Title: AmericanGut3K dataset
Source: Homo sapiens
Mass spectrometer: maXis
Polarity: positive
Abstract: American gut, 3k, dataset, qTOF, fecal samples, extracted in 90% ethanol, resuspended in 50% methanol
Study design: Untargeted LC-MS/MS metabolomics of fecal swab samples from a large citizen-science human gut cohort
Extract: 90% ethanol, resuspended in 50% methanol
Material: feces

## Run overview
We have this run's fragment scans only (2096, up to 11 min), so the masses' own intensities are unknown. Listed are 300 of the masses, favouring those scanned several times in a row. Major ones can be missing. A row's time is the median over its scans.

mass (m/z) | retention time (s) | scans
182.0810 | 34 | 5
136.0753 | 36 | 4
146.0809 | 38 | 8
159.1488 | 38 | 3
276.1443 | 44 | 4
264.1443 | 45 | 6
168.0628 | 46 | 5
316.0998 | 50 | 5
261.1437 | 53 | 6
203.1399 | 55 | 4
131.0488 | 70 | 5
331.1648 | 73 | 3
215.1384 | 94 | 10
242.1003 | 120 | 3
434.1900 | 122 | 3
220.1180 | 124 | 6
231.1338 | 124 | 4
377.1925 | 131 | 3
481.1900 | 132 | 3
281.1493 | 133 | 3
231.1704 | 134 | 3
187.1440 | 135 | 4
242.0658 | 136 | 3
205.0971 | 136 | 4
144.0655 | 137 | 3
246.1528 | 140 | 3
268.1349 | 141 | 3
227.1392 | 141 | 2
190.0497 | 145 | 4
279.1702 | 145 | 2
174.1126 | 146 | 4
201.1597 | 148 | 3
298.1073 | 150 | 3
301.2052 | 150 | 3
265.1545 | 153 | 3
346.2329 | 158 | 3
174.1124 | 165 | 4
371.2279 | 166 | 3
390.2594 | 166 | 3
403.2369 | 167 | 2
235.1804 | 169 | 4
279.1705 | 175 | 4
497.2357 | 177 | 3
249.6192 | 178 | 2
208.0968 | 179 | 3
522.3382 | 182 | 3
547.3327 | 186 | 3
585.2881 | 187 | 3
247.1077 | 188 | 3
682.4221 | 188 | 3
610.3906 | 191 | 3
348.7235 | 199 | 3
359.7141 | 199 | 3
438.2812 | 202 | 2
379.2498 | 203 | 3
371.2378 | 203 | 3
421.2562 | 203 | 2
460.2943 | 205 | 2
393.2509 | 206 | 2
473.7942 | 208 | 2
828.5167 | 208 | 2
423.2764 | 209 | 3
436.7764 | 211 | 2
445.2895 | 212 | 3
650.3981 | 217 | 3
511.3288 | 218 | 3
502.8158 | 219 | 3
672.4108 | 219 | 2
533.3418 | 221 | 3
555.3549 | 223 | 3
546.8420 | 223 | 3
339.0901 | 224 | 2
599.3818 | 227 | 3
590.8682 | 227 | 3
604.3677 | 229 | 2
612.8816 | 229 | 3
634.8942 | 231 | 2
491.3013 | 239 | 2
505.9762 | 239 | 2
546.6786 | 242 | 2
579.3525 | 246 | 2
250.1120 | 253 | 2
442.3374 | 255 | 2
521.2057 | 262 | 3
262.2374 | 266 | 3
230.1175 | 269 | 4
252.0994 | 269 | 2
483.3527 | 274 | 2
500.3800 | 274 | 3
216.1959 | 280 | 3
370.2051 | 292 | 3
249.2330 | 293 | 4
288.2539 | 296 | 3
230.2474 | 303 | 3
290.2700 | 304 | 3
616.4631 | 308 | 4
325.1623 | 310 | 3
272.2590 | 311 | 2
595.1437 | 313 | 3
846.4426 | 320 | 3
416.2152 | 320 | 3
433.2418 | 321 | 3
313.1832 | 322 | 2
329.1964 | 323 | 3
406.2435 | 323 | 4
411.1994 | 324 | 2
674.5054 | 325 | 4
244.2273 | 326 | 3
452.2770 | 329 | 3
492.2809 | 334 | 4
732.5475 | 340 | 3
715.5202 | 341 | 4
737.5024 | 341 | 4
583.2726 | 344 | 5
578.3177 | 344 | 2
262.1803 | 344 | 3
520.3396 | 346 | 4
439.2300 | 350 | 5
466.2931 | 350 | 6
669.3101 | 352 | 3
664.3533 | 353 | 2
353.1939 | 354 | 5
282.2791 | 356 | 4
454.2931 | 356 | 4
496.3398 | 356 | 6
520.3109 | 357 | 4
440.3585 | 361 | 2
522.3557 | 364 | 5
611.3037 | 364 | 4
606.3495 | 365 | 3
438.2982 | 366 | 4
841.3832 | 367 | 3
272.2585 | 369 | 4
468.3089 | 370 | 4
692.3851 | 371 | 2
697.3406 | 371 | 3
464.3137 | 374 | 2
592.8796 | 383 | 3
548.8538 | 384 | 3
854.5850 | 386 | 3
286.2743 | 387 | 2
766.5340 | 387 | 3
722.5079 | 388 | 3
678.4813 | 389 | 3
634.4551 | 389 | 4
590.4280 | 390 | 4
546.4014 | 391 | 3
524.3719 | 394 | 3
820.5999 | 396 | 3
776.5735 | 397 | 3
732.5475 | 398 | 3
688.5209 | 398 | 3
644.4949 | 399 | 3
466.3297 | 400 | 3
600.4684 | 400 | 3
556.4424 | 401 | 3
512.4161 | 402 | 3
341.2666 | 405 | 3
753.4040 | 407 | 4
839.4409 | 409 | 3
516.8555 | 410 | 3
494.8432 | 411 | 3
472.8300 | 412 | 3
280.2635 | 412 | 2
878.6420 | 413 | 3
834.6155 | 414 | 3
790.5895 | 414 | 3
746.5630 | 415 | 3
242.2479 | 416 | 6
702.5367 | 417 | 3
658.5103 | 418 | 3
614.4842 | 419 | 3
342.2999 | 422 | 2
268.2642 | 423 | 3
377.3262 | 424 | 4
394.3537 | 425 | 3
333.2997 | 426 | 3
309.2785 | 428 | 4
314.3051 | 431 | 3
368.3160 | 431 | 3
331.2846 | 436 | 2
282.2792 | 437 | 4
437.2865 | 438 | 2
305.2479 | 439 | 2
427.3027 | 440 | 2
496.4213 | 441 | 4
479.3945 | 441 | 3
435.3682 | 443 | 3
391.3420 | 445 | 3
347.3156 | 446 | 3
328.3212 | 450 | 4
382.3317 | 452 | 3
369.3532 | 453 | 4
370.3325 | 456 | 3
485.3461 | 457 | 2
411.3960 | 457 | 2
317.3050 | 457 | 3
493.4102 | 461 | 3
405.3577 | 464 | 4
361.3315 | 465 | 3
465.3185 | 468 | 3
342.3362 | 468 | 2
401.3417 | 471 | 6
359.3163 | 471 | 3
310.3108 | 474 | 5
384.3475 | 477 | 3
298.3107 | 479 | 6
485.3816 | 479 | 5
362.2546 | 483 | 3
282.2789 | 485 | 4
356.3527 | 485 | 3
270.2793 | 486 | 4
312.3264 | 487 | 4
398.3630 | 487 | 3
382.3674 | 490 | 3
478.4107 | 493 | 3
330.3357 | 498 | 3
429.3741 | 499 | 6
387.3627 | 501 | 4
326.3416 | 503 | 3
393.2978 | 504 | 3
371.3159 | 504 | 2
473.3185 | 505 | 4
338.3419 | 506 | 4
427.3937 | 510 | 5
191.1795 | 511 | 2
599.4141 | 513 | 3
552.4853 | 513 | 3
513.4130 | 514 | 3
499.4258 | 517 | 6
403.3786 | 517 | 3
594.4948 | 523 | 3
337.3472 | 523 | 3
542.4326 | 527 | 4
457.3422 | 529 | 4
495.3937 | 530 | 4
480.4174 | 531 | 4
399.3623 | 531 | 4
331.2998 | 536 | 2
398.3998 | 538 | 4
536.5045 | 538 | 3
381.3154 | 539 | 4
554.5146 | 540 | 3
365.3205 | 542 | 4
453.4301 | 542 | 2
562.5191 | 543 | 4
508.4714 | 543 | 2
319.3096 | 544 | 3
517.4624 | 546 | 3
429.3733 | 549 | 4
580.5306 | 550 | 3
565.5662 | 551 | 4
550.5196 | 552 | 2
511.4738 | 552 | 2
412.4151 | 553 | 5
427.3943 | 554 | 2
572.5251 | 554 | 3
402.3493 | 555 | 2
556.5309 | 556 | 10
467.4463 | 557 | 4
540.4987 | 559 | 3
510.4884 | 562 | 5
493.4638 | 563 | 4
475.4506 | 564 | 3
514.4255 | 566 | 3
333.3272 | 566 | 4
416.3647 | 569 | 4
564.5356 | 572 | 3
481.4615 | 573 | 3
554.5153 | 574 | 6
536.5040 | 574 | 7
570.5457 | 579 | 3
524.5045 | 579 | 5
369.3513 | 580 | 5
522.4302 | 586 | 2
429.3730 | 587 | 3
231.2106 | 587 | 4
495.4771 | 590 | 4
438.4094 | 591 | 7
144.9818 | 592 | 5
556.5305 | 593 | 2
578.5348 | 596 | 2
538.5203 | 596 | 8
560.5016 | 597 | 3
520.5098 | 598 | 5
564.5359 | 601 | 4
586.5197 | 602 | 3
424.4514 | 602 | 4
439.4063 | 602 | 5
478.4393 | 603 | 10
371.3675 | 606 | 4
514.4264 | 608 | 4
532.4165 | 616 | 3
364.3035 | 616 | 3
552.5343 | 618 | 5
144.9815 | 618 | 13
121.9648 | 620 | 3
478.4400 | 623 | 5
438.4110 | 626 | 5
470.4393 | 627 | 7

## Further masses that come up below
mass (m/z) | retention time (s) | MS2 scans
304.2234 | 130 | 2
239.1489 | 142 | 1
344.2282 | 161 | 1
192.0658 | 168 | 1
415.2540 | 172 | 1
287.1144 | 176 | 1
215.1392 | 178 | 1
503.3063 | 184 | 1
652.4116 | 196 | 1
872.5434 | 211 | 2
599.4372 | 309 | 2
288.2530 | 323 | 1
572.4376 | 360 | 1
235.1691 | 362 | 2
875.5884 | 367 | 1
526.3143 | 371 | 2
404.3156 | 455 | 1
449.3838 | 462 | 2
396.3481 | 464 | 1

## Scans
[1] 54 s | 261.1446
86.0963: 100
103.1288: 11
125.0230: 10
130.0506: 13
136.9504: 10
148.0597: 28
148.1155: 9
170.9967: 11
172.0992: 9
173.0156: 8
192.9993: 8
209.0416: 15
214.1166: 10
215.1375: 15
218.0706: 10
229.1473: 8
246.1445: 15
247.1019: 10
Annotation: Tentatively Leu-Glu, CC(C)CC(N)C(=O)NC(CCC(=O)O)C(=O)O or a related isomer (C11H20N2O5, [M+H]+). Confidence 0.58. Class: Carboxylic acids and derivatives.
Peaks:
  86.0963 = C5H12N+
  125.0230 = C6H5O3+
  148.0597 = C5H10NO4+
  215.1375 = C10H19N2O3+

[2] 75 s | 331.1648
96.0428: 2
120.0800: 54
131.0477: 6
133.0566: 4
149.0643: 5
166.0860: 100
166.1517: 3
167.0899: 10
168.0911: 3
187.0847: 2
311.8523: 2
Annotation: Phenylalanine, C9H11NO2, [2M+H]+, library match (level 2). SMILES NC(Cc1ccccc1)C(=O)O. Belongs to Organic acids and derivatives > Carboxylic acids and derivatives.
Peaks:
  120.0800 = C8H10N+ phenylalanine immonium
  166.0860 = C9H12NO2+

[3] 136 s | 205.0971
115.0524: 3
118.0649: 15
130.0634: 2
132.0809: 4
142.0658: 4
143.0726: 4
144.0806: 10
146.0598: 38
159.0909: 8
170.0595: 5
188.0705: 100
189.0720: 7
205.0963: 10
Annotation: [M+H]+ of Tryptophan (C11H12N2O2); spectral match. NC(Cc1c[nH]c2ccccc12)C(=O)O Could also be O=C(O)CNCc1c[nH]c2ccccc12. Compound class: Organoheterocyclic compounds > Indoles and derivatives.
Peaks:
  118.0649 = C8H8N+
  132.0809 = C9H10N+
  144.0806 = C10H10N+
  146.0598 = C9H8NO+
  159.0909 = C10H11N2+
  170.0595 = C11H8NO+
  188.0705 = C11H10NO2+
  205.0963 = precursor

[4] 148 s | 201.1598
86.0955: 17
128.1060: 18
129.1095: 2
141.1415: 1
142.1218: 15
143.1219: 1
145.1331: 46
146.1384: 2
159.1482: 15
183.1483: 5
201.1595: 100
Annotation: [M+H]+ of C10H20N2O2; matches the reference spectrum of CCC(=O)NCCCCCNC(C)=O.
Peaks:
  86.0955 = C5H12N+
  128.1060 = C7H14NO+
  142.1218 = C8H16NO+ (*CCCCCNC(=O)CC)
  145.1331 = C7H17N2O+ (*NCCCCCNC(C)=O)
  159.1482 = C8H19N2O+
  183.1483 = C10H19N2O+
  201.1595 = precursor

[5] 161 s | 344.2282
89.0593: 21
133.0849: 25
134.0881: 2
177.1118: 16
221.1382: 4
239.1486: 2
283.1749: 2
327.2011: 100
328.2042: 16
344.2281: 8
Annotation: heptaethylene glycol, OCCOCCOCCOCCOCCOCCOCCO; C14H30O8, [M+NH4]+. No standard was run. Confidence 0.97.
Peaks:
  89.0593 = C4H9O2+ (*CCOCCO)
  133.0849 = C6H13O3+ (*CCOCCOCCO)
  327.2011 = C14H31O8+
  344.2281 = precursor
Candidates for C14H30O8 [M+NH4]+, with the chance of each:
  heptaethylene glycol, OCCOCCOCCOCCOCCOCCOCCO, p=0.97
  something else, p=0.03

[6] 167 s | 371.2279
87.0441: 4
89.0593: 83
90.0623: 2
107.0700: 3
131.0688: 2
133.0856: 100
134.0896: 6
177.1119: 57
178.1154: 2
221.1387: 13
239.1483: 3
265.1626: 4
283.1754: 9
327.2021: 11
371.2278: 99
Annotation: Octaethylene glycol, OCCOCCOCCOCCOCCOCCOCCOCCO; C16H34O9, [M+H]+. No standard was run. Confidence 0.90. Class: Organooxygen compounds.
Peaks:
  89.0593 = C4H9O2+ (*CCOCCO)
  133.0856 = C6H13O3+ (*CCOCCOCCO)
  221.1387 = C10H21O5+ (*CCOCCOCCOCCOCCO)
  371.2278 = precursor
Candidates for C16H34O9 [M+H]+, with the chance of each:
  Octaethylene glycol, OCCOCCOCCOCCOCCOCCOCCOCCO, p=0.90
  something else, p=0.10

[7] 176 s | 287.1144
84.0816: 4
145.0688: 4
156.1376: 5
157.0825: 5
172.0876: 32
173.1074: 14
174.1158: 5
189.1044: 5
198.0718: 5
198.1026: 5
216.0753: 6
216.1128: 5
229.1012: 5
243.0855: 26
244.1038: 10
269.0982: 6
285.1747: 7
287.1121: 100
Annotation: Likely 10-(2-hydroxyethyl)-7,8-dimethylbenzo[g]pteridine-2,4-dione, Cc1cc2nc3c(=O)[nH]c(=O)nc-3n(CCO)c2cc1C (C14H14N4O3, [M+H]+).

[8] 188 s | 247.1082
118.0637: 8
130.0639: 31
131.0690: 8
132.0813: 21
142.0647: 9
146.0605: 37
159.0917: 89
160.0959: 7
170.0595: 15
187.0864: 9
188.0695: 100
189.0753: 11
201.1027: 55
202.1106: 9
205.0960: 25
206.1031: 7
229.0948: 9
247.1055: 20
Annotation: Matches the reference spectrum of N-Acetyltryptophan. Formula C13H14N2O3, ion [M+H]+, structure CC(=O)NC(Cc1c[nH]c2ccccc12)C(=O)O. (Carboxylic acids and derivatives).
Peaks:
  130.0639 = C9H8N+ indolylmethyl (quinolinium)
  132.0813 = C9H10N+ (*Cc1c[nH]c2ccccc12)
  142.0647 = C10H8N+
  146.0605 = C9H8NO+
  159.0917 = C10H11N2+ tryptophan immonium
  170.0595 = C11H8NO+
  187.0864 = C11H11N2O+
  188.0695 = C11H10NO2+ (*C(Cc1c[nH]c2ccccc12)C(=O)O)
  201.1027 = C12H13N2O+
  205.0960 = C11H13N2O2+
  247.1055 = precursor

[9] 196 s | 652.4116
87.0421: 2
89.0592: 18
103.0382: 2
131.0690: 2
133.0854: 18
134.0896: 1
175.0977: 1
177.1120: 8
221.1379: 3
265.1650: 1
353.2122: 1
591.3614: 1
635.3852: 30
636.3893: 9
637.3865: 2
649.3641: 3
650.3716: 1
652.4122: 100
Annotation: Tentative: HO-PEG14-OH (C28H58O15, [M+NH4]+), OCCOCCOCCOCCOCCOCCOCCOCCOCCOCCOCCOCCOCCOCCO, or a close isomer.
Peaks:
  89.0592 = C4H9O2+
  131.0690 = C6H11O3+
  133.0854 = C6H13O3+
  221.1379 = C10H21O5+
  635.3852 = C28H59O15+
  652.4122 = precursor

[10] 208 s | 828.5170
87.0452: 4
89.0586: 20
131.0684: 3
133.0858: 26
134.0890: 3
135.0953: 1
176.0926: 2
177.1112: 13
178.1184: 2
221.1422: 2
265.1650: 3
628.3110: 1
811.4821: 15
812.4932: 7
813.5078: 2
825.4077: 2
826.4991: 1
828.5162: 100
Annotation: Tentatively OCCOCCOCCOCCOCCOCCOCCOCCOCCOCCOCCOCCOCCOCCOCCOCCOCCOCCO (C36H74O19, [M+NH4]+). This scan alone may not settle the call. Confidence 0.66.
Peaks:
  89.0586 = C4H9O2+
  133.0858 = C6H13O3+
  828.5162 = precursor
Candidates for C36H74O19 [M+NH4]+, with the chance of each:
  OCCOCCOCCOCCOCCOCCOCCOCCOCCOCCOCCOCCOCCOCCOCCOCCOCCOCCO, p=0.66
  something else, p=0.34

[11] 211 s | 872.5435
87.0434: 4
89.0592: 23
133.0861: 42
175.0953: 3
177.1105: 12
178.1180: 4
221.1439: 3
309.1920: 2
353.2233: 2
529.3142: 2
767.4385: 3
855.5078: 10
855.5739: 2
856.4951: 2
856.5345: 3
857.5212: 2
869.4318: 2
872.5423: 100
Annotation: Tentatively OCCOCCOCCOCCOCCOCCOCCOCCOCCOCCOCCOCCOCCOCCOCCOCCOCCOCCOCCO (C38H78O20, [M+NH4]+). This scan alone may not settle the call. Confidence 0.68.
Peaks:
  87.0434 = C4H7O2+
  89.0592 = C4H9O2+
  133.0861 = C6H13O3+
  175.0953 = C8H15O4+
  872.5423 = precursor
Candidates for C38H78O20 [M+NH4]+, with the chance of each:
  OCCOCCOCCOCCOCCOCCOCCOCCOCCOCCOCCOCCOCCOCCOCCOCCOCCOCCOCCO, p=0.68
  something else, p=0.32

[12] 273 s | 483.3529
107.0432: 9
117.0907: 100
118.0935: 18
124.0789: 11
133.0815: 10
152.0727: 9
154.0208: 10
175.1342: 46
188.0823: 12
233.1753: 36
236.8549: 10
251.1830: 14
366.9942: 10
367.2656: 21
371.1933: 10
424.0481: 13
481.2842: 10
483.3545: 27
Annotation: Likely PPG (8), CC(O)COC(C)COC(C)COC(C)COC(C)COC(C)COC(C)COC(C)CO (C24H50O9, [M+H]+).

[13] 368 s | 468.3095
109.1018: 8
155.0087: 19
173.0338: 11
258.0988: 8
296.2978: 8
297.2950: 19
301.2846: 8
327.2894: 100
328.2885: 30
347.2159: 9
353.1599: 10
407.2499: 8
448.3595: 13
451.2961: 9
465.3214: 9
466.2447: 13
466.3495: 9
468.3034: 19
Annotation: Fragments are those of a lysophosphatidylethanolamine. Mass fits LPE 17:0, C22H46NO7P, as [M+H]+. The spectrum gives chain length, not branching or attachment site.
Peaks:
  109.1018 = C8H13+
  327.2894 = C20H39O3+
  468.3034 = precursor

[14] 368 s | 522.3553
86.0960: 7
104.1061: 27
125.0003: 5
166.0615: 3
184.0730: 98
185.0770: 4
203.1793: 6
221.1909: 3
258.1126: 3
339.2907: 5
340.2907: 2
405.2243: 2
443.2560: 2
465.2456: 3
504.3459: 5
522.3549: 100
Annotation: Level 3: LPC 18:1 | C26H52NO7P | [M+H]+.
Peaks:
  86.0960 = C5H12N+
  104.1061 = C5H14NO+
  125.0003 = C2H6O4P+
  184.0730 = C5H15NO4P+
  203.1793 = C15H23+
  522.3549 = precursor

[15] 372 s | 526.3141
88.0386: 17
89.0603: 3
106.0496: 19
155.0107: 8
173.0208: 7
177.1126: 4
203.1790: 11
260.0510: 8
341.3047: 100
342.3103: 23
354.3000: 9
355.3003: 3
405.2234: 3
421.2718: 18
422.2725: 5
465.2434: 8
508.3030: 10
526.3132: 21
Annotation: Lipid LPS 18:0 (C24H48NO9P, [M+H]+); chains and positions are not fixed. Confidence 0.91.
Peaks:
  88.0386 = C3H6NO2+
  106.0496 = C3H8NO3+
  155.0107 = C3H8O5P+
  173.0208 = C3H10O6P+
  203.1790 = C15H23+
  341.3047 = C21H41O3+
  354.3000 = C21H40NO3+
  508.3030 = C24H47NO8P+
  526.3132 = precursor

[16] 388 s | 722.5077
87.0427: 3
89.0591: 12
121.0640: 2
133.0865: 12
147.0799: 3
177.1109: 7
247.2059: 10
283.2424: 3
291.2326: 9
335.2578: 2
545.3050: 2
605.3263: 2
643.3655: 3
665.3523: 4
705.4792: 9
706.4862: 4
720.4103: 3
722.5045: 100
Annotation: Tentatively CCCCCCCCCc1ccc(OCCOCCOCCOCCOCCOCCOCCOCCOCCOCCOCCO)cc1 (C37H68O12, [M+NH4]+). Confidence 0.66.
Peaks:
  89.0591 = C4H9O2+
  121.0640 = C8H9O+
  133.0865 = C6H13O3+
  147.0799 = C10H11O+
  247.2059 = C17H27O+
  335.2578 = C21H35O3+
  722.5045 = precursor
Candidates for C37H68O12 [M+NH4]+, with the chance of each:
  CCCCCCCCCc1ccc(OCCOCCOCCOCCOCCOCCOCCOCCOCCOCCOCCO)cc1, p=0.66
  something else, p=0.34

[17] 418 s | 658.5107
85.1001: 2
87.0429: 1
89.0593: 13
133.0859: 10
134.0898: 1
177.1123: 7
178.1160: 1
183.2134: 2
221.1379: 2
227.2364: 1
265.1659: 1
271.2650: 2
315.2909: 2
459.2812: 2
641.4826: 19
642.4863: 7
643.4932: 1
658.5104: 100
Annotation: Tentatively C13-Alcohol-10-ethoxylate, CCCCCCCCCCCCCOCCOCCOCCOCCOCCOCCOCCOCCOCCOCCO or a related isomer (C33H68O11, [M+NH4]+). Confidence 0.52.
Peaks:
  85.1001 = C6H13+
  87.0429 = C4H7O2+
  89.0593 = C4H9O2+
  133.0859 = C6H13O3+
  221.1379 = C10H21O5+
  227.2364 = C15H31O+
  641.4826 = C33H69O11+
  658.5104 = precursor
Candidates for C33H68O11 [M+NH4]+, with the chance of each:
  C13-Alcohol-10-ethoxylate, CCCCCCCCCCCCCOCCOCCOCCOCCOCCOCCOCCOCCOCCOCCO, p=0.40
  CC(C)CCCCCCCCCCOCCOCCOCCOCCOCCOCCOCCOCCOCCOCCO, p=0.07
  something else, p=0.53

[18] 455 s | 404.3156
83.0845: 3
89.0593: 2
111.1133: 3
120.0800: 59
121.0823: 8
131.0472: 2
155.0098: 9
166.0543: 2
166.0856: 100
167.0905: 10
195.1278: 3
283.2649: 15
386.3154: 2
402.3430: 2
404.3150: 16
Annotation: Tentatively Phe-C16:0, CCCCCCCCCCCCCCCC(=O)NC(Cc1ccccc1)C(=O)O or a related isomer (C25H41NO3, [M+H]+). This scan alone may not settle the call. Confidence 0.69.
Peaks:
  120.0800 = C8H10N+
  166.0856 = C9H12NO2+
  404.3150 = precursor
Candidates for C25H41NO3 [M+H]+, with the chance of each:
  Phe-C16:0, CCCCCCCCCCCCCCCC(=O)NC(Cc1ccccc1)C(=O)O, p=0.39
  something else, p=0.61

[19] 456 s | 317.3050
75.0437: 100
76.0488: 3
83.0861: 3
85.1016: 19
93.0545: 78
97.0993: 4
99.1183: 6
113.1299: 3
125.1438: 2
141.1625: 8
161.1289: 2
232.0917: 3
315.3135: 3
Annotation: Lipid MG O-16:0 (C19H40O3, [M+H]+); chains and positions are not fixed. Confidence 0.93.
Peaks:
  75.0437 = C3H7O2+
  85.1016 = C6H13+
  93.0545 = C3H9O3+
  141.1625 = C10H21+

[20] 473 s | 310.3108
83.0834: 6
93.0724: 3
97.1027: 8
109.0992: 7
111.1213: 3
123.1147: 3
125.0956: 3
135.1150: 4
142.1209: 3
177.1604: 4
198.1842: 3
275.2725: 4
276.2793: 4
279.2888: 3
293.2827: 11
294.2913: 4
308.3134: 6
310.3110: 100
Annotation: Probably FA 20:1 amide, C20H39NO, as [M+H]+.

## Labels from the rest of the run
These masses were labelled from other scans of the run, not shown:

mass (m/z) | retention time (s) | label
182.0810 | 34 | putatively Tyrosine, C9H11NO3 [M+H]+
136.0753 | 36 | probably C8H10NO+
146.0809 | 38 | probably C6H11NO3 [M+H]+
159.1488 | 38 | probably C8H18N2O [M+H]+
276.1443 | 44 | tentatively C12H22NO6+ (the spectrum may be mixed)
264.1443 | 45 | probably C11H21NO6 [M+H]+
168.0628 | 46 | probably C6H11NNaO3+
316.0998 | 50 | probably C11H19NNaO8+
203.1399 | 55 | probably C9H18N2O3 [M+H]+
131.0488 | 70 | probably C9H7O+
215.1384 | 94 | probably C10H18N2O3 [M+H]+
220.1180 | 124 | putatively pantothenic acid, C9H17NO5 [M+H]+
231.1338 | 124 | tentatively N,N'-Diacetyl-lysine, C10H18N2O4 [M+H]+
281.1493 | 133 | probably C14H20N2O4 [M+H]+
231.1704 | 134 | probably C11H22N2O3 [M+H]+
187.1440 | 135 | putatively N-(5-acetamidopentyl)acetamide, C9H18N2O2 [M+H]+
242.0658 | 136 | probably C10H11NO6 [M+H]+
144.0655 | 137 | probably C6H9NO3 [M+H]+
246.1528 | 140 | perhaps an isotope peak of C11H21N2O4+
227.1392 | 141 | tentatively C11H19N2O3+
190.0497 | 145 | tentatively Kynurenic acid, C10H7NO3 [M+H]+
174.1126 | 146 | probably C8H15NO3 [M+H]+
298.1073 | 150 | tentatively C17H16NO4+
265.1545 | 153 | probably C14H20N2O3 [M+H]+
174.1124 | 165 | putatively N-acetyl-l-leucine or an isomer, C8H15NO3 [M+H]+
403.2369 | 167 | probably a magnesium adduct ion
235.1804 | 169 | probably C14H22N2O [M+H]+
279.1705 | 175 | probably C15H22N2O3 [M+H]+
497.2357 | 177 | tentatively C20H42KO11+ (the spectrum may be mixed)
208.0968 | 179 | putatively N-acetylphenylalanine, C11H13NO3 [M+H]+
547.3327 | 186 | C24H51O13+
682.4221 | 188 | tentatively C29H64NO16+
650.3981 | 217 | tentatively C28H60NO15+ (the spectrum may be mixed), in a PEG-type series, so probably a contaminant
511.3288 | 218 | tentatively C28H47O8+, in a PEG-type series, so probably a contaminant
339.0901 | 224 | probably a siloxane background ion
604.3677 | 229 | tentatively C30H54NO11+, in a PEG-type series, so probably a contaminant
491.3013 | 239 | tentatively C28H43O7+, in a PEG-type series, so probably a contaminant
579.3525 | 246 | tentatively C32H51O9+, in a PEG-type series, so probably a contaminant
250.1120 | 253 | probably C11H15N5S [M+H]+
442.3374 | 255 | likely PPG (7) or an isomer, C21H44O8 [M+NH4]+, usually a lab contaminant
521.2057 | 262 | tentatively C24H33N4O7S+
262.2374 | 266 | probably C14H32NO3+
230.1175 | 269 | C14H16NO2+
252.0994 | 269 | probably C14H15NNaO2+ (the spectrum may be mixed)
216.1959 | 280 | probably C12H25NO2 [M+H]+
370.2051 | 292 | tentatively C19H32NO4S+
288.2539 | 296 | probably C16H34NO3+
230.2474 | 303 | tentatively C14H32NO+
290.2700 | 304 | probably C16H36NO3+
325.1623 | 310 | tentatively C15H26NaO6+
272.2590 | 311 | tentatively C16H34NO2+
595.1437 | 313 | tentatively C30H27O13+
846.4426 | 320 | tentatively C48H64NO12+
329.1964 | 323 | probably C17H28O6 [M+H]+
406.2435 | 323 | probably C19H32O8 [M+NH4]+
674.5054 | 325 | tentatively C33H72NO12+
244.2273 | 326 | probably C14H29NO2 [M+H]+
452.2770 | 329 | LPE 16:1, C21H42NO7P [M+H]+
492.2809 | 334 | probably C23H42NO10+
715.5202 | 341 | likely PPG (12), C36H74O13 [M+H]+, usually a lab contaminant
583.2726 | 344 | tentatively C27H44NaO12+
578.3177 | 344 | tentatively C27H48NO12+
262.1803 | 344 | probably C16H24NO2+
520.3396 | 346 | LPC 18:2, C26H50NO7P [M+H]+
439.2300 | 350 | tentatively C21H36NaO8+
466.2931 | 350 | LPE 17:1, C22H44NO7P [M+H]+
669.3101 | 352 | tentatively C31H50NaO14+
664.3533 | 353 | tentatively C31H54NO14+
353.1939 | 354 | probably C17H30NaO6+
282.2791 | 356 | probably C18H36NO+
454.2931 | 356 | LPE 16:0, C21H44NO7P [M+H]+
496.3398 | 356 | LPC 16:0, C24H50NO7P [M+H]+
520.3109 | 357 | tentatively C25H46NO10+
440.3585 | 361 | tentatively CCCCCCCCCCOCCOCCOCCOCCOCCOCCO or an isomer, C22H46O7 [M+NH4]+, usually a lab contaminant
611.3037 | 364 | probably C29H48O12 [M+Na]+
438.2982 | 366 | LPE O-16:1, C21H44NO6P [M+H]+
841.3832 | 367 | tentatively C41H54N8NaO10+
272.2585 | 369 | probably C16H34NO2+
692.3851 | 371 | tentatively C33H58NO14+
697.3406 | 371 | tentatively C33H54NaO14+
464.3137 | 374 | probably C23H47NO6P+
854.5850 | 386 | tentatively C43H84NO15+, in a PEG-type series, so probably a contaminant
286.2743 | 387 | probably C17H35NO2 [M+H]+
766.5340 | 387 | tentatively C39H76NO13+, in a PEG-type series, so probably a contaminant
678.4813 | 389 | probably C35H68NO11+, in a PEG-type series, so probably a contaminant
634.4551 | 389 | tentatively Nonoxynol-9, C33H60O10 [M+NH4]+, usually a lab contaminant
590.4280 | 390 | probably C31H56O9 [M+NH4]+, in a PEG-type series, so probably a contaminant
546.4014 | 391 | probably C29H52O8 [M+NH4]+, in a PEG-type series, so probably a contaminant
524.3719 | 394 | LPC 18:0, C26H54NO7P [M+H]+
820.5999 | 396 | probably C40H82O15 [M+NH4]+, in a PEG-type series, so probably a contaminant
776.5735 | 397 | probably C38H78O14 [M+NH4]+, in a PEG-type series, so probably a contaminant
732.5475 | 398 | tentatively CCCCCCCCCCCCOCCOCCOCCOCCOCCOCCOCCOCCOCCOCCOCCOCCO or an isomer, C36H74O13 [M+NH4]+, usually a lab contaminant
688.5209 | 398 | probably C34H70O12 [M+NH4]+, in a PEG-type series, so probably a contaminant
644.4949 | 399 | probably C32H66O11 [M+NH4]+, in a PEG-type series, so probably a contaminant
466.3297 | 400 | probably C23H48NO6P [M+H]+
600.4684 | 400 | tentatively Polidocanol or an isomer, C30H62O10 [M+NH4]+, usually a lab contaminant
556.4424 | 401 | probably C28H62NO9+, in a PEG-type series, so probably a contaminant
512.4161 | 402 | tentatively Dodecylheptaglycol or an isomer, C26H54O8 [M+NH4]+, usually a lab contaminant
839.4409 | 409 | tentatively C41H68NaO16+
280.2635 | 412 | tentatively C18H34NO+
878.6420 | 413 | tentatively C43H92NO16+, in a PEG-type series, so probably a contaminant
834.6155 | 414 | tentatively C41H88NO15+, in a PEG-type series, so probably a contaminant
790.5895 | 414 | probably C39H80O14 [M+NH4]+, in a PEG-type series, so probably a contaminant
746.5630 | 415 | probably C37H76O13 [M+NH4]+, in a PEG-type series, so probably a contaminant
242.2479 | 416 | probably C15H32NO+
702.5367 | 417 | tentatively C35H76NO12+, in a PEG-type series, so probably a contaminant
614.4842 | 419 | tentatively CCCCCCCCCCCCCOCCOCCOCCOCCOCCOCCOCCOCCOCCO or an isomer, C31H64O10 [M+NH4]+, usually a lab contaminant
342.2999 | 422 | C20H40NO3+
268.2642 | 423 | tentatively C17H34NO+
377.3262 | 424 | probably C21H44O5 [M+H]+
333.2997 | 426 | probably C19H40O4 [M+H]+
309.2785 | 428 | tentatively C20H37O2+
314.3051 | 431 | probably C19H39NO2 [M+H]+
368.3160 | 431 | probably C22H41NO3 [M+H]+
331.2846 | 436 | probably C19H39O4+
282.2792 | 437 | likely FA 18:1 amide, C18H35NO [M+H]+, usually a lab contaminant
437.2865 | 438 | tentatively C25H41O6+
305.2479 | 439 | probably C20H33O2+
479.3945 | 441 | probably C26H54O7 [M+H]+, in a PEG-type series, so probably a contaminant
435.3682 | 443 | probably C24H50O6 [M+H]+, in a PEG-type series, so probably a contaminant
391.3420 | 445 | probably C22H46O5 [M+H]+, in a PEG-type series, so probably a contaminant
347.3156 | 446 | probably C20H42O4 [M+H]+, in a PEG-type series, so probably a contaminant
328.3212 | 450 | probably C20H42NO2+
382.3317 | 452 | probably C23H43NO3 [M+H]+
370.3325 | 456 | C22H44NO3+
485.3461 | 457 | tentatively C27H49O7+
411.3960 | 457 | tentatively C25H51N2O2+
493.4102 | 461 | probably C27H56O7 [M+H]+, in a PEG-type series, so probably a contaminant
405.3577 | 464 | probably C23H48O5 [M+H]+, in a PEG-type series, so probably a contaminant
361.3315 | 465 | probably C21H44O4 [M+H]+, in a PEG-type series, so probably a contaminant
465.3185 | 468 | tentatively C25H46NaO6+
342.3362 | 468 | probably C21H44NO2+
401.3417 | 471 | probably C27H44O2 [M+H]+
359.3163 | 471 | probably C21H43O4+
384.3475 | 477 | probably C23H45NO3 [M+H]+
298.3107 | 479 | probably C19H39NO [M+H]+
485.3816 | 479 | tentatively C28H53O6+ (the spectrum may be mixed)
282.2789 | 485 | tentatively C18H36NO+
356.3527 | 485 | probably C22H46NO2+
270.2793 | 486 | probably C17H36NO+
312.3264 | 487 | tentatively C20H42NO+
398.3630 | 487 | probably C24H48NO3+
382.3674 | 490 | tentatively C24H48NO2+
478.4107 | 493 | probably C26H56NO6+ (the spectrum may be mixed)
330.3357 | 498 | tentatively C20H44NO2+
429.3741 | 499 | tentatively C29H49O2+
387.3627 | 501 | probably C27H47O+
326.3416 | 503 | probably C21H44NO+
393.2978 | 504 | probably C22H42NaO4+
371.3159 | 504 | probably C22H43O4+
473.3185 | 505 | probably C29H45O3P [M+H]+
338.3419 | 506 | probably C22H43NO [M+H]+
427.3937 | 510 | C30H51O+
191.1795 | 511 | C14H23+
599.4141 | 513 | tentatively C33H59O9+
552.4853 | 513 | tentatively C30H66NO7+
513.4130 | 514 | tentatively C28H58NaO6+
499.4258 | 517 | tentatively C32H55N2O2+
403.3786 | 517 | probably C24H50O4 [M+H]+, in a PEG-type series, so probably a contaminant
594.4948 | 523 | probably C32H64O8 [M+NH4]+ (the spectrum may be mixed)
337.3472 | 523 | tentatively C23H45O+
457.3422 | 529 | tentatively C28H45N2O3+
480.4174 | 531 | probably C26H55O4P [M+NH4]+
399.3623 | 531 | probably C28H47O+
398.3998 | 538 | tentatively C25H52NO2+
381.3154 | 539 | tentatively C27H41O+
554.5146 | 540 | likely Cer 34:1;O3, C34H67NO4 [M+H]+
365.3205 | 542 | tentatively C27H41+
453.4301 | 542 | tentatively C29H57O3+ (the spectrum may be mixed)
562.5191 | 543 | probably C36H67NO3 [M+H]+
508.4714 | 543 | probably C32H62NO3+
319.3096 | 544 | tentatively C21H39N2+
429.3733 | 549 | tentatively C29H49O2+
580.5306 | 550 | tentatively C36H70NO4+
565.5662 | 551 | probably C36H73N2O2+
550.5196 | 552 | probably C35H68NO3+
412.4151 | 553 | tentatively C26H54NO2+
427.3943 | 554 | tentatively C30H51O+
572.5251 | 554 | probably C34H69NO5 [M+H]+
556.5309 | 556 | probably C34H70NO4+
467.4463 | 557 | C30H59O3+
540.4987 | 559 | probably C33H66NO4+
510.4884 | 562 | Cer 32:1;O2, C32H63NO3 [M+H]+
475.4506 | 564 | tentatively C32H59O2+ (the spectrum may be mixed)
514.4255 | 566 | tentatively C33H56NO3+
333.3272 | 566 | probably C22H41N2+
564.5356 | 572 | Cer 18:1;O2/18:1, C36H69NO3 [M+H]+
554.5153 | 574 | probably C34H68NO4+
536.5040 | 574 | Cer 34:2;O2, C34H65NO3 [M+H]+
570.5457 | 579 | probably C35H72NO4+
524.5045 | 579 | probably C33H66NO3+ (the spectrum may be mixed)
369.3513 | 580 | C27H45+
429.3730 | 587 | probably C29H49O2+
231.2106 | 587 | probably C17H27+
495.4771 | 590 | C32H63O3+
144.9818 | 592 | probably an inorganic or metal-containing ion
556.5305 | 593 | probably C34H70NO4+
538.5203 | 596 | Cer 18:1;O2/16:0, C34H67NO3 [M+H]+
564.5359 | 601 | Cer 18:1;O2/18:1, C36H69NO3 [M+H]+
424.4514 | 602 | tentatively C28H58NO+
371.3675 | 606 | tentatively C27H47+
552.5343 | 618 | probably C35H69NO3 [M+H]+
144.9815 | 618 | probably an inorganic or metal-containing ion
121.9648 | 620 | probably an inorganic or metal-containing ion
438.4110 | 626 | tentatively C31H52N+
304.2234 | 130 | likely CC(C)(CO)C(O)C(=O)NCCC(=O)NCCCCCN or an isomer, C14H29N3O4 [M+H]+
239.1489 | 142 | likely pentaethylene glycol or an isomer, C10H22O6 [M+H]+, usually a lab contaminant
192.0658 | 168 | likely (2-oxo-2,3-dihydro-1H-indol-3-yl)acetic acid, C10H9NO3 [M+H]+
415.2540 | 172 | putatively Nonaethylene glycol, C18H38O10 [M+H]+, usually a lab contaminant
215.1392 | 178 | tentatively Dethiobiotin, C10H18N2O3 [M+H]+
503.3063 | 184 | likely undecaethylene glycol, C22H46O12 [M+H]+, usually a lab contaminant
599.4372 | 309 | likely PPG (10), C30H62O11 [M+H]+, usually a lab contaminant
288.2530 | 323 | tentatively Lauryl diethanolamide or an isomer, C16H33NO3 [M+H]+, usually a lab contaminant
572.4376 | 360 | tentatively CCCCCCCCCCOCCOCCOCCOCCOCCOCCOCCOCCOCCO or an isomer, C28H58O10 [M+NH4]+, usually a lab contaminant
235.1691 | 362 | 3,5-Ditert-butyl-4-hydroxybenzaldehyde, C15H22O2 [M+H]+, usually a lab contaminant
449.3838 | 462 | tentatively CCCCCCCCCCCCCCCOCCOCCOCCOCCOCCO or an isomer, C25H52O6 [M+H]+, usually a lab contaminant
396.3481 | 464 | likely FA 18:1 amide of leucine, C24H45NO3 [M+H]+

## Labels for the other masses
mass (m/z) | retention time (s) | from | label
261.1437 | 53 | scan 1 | tentatively Leu-Glu or an isomer, C11H20N2O5 [M+H]+
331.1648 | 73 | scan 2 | putatively Phenylalanine, C9H11NO2 [2M+H]+
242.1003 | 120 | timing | probably [M+Na]+ of the molecule that gives 220.1180 (putatively pantothenic acid)
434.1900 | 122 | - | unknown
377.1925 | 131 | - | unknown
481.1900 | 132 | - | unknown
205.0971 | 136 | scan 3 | putatively Tryptophan or an isomer, C11H12N2O2 [M+H]+
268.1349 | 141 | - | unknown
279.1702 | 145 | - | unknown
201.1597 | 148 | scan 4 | putatively CCC(=O)NCCCCCNC(C)=O, C10H20N2O2 [M+H]+
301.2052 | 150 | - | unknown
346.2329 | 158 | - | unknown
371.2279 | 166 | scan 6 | Octaethylene glycol, C16H34O9 [M+H]+, usually a lab contaminant
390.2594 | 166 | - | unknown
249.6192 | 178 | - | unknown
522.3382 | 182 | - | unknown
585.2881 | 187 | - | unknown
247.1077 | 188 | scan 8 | putatively N-Acetyltryptophan, C13H14N2O3 [M+H]+
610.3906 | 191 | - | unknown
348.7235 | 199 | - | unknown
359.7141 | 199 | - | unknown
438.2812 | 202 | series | likely an ethoxylated polymer, one of a series with steps of C2H4O
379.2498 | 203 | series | likely an ethoxylated polymer, one of a series with steps of C2H4O
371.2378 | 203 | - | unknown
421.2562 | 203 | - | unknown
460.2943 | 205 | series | likely an ethoxylated polymer, one of a series with steps of C2H4O
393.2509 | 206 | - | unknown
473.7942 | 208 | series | likely an ethoxylated polymer, one of a series with steps of C2H4O
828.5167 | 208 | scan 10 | tentatively OCCOCCOCCOCCOCCOCCOCCOCCOCCOCCOCCOCCOCCOCCOCCOCCOCCOCCO, C36H74O19 [M+NH4]+, usually a lab contaminant
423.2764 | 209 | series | likely an ethoxylated polymer, one of a series with steps of C2H4O
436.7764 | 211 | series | likely an ethoxylated polymer, one of a series with steps of C2H4O
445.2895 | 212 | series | likely an ethoxylated polymer, one of a series with steps of C2H4O
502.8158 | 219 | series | likely an ethoxylated polymer, one of a series with steps of C2H4O
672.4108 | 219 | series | likely an ethoxylated polymer, one of a series with steps of C2H4O
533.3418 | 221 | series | likely an ethoxylated polymer, one of a series with steps of C2H4O
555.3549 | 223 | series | likely an ethoxylated polymer, one of a series with steps of C2H4O
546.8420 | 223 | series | likely an ethoxylated polymer, one of a series with steps of C2H4O
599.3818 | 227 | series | likely an ethoxylated polymer, one of a series with steps of C2H4O
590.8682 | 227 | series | likely an ethoxylated polymer, one of a series with steps of C2H4O
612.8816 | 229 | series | likely an ethoxylated polymer, one of a series with steps of C2H4O
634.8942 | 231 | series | likely an ethoxylated polymer, one of a series with steps of C2H4O
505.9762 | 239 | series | likely an ethoxylated polymer, one of a series with steps of C2H4O
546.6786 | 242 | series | likely an ethoxylated polymer, one of a series with steps of C2H4O
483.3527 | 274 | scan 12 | likely PPG (8), C24H50O9 [M+H]+, usually a lab contaminant
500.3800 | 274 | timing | probably [M+NH4]+ of the molecule that gives 483.3527 (likely PPG (8)), usually a lab contaminant
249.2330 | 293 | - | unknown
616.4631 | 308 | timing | probably [M+NH4]+ of the molecule that gives 599.4372 (likely PPG (10)), usually a lab contaminant
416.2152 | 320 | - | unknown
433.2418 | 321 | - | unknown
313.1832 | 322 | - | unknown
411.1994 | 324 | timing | probably [M+Na]+ of the molecule that gives 406.2435 (C19H32O8)
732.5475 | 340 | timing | probably [M+NH4]+ of the molecule that gives 715.5202 (likely PPG (12)), usually a lab contaminant
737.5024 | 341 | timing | probably [M+Na]+ of the molecule that gives 715.5202 (likely PPG (12)), usually a lab contaminant
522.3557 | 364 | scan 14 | LPC 18:1, C26H52NO7P [M+H]+
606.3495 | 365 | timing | probably [M+NH4]+ of the molecule that gives 611.3037 (C29H48O12)
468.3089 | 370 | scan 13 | LPE 17:0, C22H46NO7P [M+H]+
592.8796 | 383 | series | likely an ethoxylated polymer, one of a series with steps of C2H4O
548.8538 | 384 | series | likely an ethoxylated polymer, one of a series with steps of C2H4O
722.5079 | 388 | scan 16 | tentatively CCCCCCCCCc1ccc(OCCOCCOCCOCCOCCOCCOCCOCCOCCOCCOCCO)cc1, C37H68O12 [M+NH4]+, usually a lab contaminant
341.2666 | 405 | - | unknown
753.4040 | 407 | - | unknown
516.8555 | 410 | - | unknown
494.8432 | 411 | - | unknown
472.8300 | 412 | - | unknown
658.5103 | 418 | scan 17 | tentatively C13-Alcohol-10-ethoxylate or an isomer, C33H68O11 [M+NH4]+, usually a lab contaminant
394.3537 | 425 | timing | probably [M+NH4]+ of the molecule that gives 377.3262 (C21H44O5)
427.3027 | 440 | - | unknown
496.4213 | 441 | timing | probably [M+NH4]+ of the molecule that gives 479.3945 (C26H54O7), in a PEG-type series, so probably a contaminant
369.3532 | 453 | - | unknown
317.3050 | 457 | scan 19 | MG O-16:0, C19H40O3 [M+H]+, though it lies in a PEG-type series
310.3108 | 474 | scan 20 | likely FA 20:1 amide, C20H39NO [M+H]+
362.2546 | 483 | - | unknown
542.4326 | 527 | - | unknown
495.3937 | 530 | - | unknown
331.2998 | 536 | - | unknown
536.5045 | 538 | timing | probably [M+H-H2O]+ of the molecule that gives 554.5146 (likely Cer 34:1;O3)
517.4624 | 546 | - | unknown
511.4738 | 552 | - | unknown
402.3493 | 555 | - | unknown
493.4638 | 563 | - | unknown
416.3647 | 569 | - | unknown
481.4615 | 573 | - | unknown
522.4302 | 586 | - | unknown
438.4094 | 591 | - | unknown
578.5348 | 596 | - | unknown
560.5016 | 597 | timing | probably [M+Na]+ of the molecule that gives 538.5203 (Cer 18:1;O2/16:0)
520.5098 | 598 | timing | probably [M+H-H2O]+ of the molecule that gives 538.5203 (Cer 18:1;O2/16:0)
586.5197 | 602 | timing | probably [M+Na]+ of the molecule that gives 564.5359 (Cer 18:1;O2/18:1)
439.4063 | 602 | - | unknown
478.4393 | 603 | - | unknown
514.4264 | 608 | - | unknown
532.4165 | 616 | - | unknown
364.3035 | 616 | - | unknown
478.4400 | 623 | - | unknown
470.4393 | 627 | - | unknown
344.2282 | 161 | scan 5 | heptaethylene glycol, C14H30O8 [M+NH4]+, usually a lab contaminant
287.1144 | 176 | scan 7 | likely 10-(2-hydroxyethyl)-7,8-dimethylbenzo[g]pteridine-2,4-dione, C14H14N4O3 [M+H]+
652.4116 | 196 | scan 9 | tentatively HO-PEG14-OH or an isomer, C28H58O15 [M+NH4]+, usually a lab contaminant
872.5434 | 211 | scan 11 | tentatively OCCOCCOCCOCCOCCOCCOCCOCCOCCOCCOCCOCCOCCOCCOCCOCCOCCOCCOCCO, C38H78O20 [M+NH4]+, usually a lab contaminant
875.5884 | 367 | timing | probably [2M+H]+ of the molecule that gives 438.2982 (LPE O-16:1)
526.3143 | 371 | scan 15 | LPS 18:0, C24H48NO9P [M+H]+
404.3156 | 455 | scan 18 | tentatively Phe-C16:0 or an isomer, C25H41NO3 [M+H]+

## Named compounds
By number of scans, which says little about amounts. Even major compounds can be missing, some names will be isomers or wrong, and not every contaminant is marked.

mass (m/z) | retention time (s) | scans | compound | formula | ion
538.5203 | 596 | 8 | Cer 18:1;O2/16:0 | C34H67NO3 | [M+H]+
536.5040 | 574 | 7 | Cer 34:2;O2 | C34H65NO3 | [M+H]+
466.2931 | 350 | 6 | LPE 17:1 | C22H44NO7P | [M+H]+
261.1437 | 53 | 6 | tentatively Leu-Glu or an isomer | C11H20N2O5 | [M+H]+
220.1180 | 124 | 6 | putatively pantothenic acid | C9H17NO5 | [M+H]+
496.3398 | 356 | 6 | LPC 16:0 | C24H50NO7P | [M+H]+
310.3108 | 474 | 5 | likely FA 20:1 amide | C20H39NO | [M+H]+
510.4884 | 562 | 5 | Cer 32:1;O2 | C32H63NO3 | [M+H]+
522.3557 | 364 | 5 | LPC 18:1 | C26H52NO7P | [M+H]+
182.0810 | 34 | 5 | putatively Tyrosine | C9H11NO3 | [M+H]+
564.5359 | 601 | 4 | Cer 18:1;O2/18:1 | C36H69NO3 | [M+H]+
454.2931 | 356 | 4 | LPE 16:0 | C21H44NO7P | [M+H]+
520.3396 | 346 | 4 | LPC 18:2 | C26H50NO7P | [M+H]+
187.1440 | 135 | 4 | putatively N-(5-acetamidopentyl)acetamide | C9H18N2O2 | [M+H]+
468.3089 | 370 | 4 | LPE 17:0 | C22H46NO7P | [M+H]+
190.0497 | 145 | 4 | tentatively Kynurenic acid | C10H7NO3 | [M+H]+
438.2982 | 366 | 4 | LPE O-16:1 | C21H44NO6P | [M+H]+
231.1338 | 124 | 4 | tentatively N,N'-Diacetyl-lysine | C10H18N2O4 | [M+H]+
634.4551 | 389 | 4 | tentatively Nonoxynol-9, usually a lab contaminant | C33H60O10 | [M+NH4]+
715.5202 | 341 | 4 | likely PPG (12), usually a lab contaminant | C36H74O13 | [M+H]+
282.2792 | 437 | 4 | likely FA 18:1 amide, usually a lab contaminant | C18H35NO | [M+H]+
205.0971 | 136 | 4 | putatively Tryptophan or an isomer | C11H12N2O2 | [M+H]+
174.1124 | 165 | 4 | putatively N-acetyl-l-leucine or an isomer | C8H15NO3 | [M+H]+
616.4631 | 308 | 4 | likely PPG (10), usually a lab contaminant | C30H62O11 | probably [M+NH4]+
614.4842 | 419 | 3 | tentatively CCCCCCCCCCCCCOCCOCCOCCOCCOCCOCCOCCOCCOCCO or an isomer, usually a lab contaminant | C31H64O10 | [M+NH4]+
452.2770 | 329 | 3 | LPE 16:1 | C21H42NO7P | [M+H]+
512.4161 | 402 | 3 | tentatively Dodecylheptaglycol or an isomer, usually a lab contaminant | C26H54O8 | [M+NH4]+
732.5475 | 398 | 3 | tentatively CCCCCCCCCCCCOCCOCCOCCOCCOCCOCCOCCOCCOCCOCCOCCOCCO or an isomer, usually a lab contaminant | C36H74O13 | [M+NH4]+
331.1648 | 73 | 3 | putatively Phenylalanine | C9H11NO2 | [2M+H]+
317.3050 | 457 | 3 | MG O-16:0 | C19H40O3 | [M+H]+
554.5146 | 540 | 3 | likely Cer 34:1;O3 | C34H67NO4 | [M+H]+
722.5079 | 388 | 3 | tentatively CCCCCCCCCc1ccc(OCCOCCOCCOCCOCCOCCOCCOCCOCCOCCOCCO)cc1, usually a lab contaminant | C37H68O12 | [M+NH4]+
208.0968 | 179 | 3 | putatively N-acetylphenylalanine | C11H13NO3 | [M+H]+
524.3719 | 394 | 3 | LPC 18:0 | C26H54NO7P | [M+H]+
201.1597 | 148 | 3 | putatively CCC(=O)NCCCCCNC(C)=O | C10H20N2O2 | [M+H]+
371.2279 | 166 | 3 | Octaethylene glycol, usually a lab contaminant | C16H34O9 | [M+H]+
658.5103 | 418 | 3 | tentatively C13-Alcohol-10-ethoxylate or an isomer, usually a lab contaminant | C33H68O11 | [M+NH4]+
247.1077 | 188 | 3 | putatively N-Acetyltryptophan | C13H14N2O3 | [M+H]+
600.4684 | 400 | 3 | tentatively Polidocanol or an isomer, usually a lab contaminant | C30H62O10 | [M+NH4]+
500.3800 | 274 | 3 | likely PPG (8), usually a lab contaminant | C24H50O9 | probably [M+NH4]+
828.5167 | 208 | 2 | tentatively OCCOCCOCCOCCOCCOCCOCCOCCOCCOCCOCCOCCOCCOCCOCCOCCOCCOCCO, usually a lab contaminant | C36H74O19 | [M+NH4]+
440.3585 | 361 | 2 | tentatively CCCCCCCCCCOCCOCCOCCOCCOCCOCCO or an isomer, usually a lab contaminant | C22H46O7 | [M+NH4]+
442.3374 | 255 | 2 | likely PPG (7) or an isomer, usually a lab contaminant | C21H44O8 | [M+NH4]+
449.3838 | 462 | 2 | tentatively CCCCCCCCCCCCCCCOCCOCCOCCOCCOCCO or an isomer, usually a lab contaminant | C25H52O6 | [M+H]+
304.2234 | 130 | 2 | likely CC(C)(CO)C(O)C(=O)NCCC(=O)NCCCCCN or an isomer | C14H29N3O4 | [M+H]+
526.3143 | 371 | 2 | LPS 18:0 | C24H48NO9P | [M+H]+
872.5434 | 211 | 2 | tentatively OCCOCCOCCOCCOCCOCCOCCOCCOCCOCCOCCOCCOCCOCCOCCOCCOCCOCCOCCO, usually a lab contaminant | C38H78O20 | [M+NH4]+
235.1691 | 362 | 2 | 3,5-Ditert-butyl-4-hydroxybenzaldehyde, usually a lab contaminant | C15H22O2 | [M+H]+
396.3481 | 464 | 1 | likely FA 18:1 amide of leucine | C24H45NO3 | [M+H]+
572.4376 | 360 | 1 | tentatively CCCCCCCCCCOCCOCCOCCOCCOCCOCCOCCOCCOCCO or an isomer, usually a lab contaminant | C28H58O10 | [M+NH4]+
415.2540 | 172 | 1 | putatively Nonaethylene glycol, usually a lab contaminant | C18H38O10 | [M+H]+
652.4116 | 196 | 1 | tentatively HO-PEG14-OH or an isomer, usually a lab contaminant | C28H58O15 | [M+NH4]+
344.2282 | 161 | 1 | heptaethylene glycol, usually a lab contaminant | C14H30O8 | [M+NH4]+
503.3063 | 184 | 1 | likely undecaethylene glycol, usually a lab contaminant | C22H46O12 | [M+H]+
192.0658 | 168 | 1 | likely (2-oxo-2,3-dihydro-1H-indol-3-yl)acetic acid | C10H9NO3 | [M+H]+
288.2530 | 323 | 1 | tentatively Lauryl diethanolamide or an isomer, usually a lab contaminant | C16H33NO3 | [M+H]+
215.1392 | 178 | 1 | tentatively Dethiobiotin | C10H18N2O3 | [M+H]+
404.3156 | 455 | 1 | tentatively Phe-C16:0 or an isomer | C25H41NO3 | [M+H]+
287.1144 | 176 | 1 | likely 10-(2-hydroxyethyl)-7,8-dimethylbenzo[g]pteridine-2,4-dione | C14H14N4O3 | [M+H]+
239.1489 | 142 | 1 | likely pentaethylene glycol or an isomer, usually a lab contaminant | C10H22O6 | [M+H]+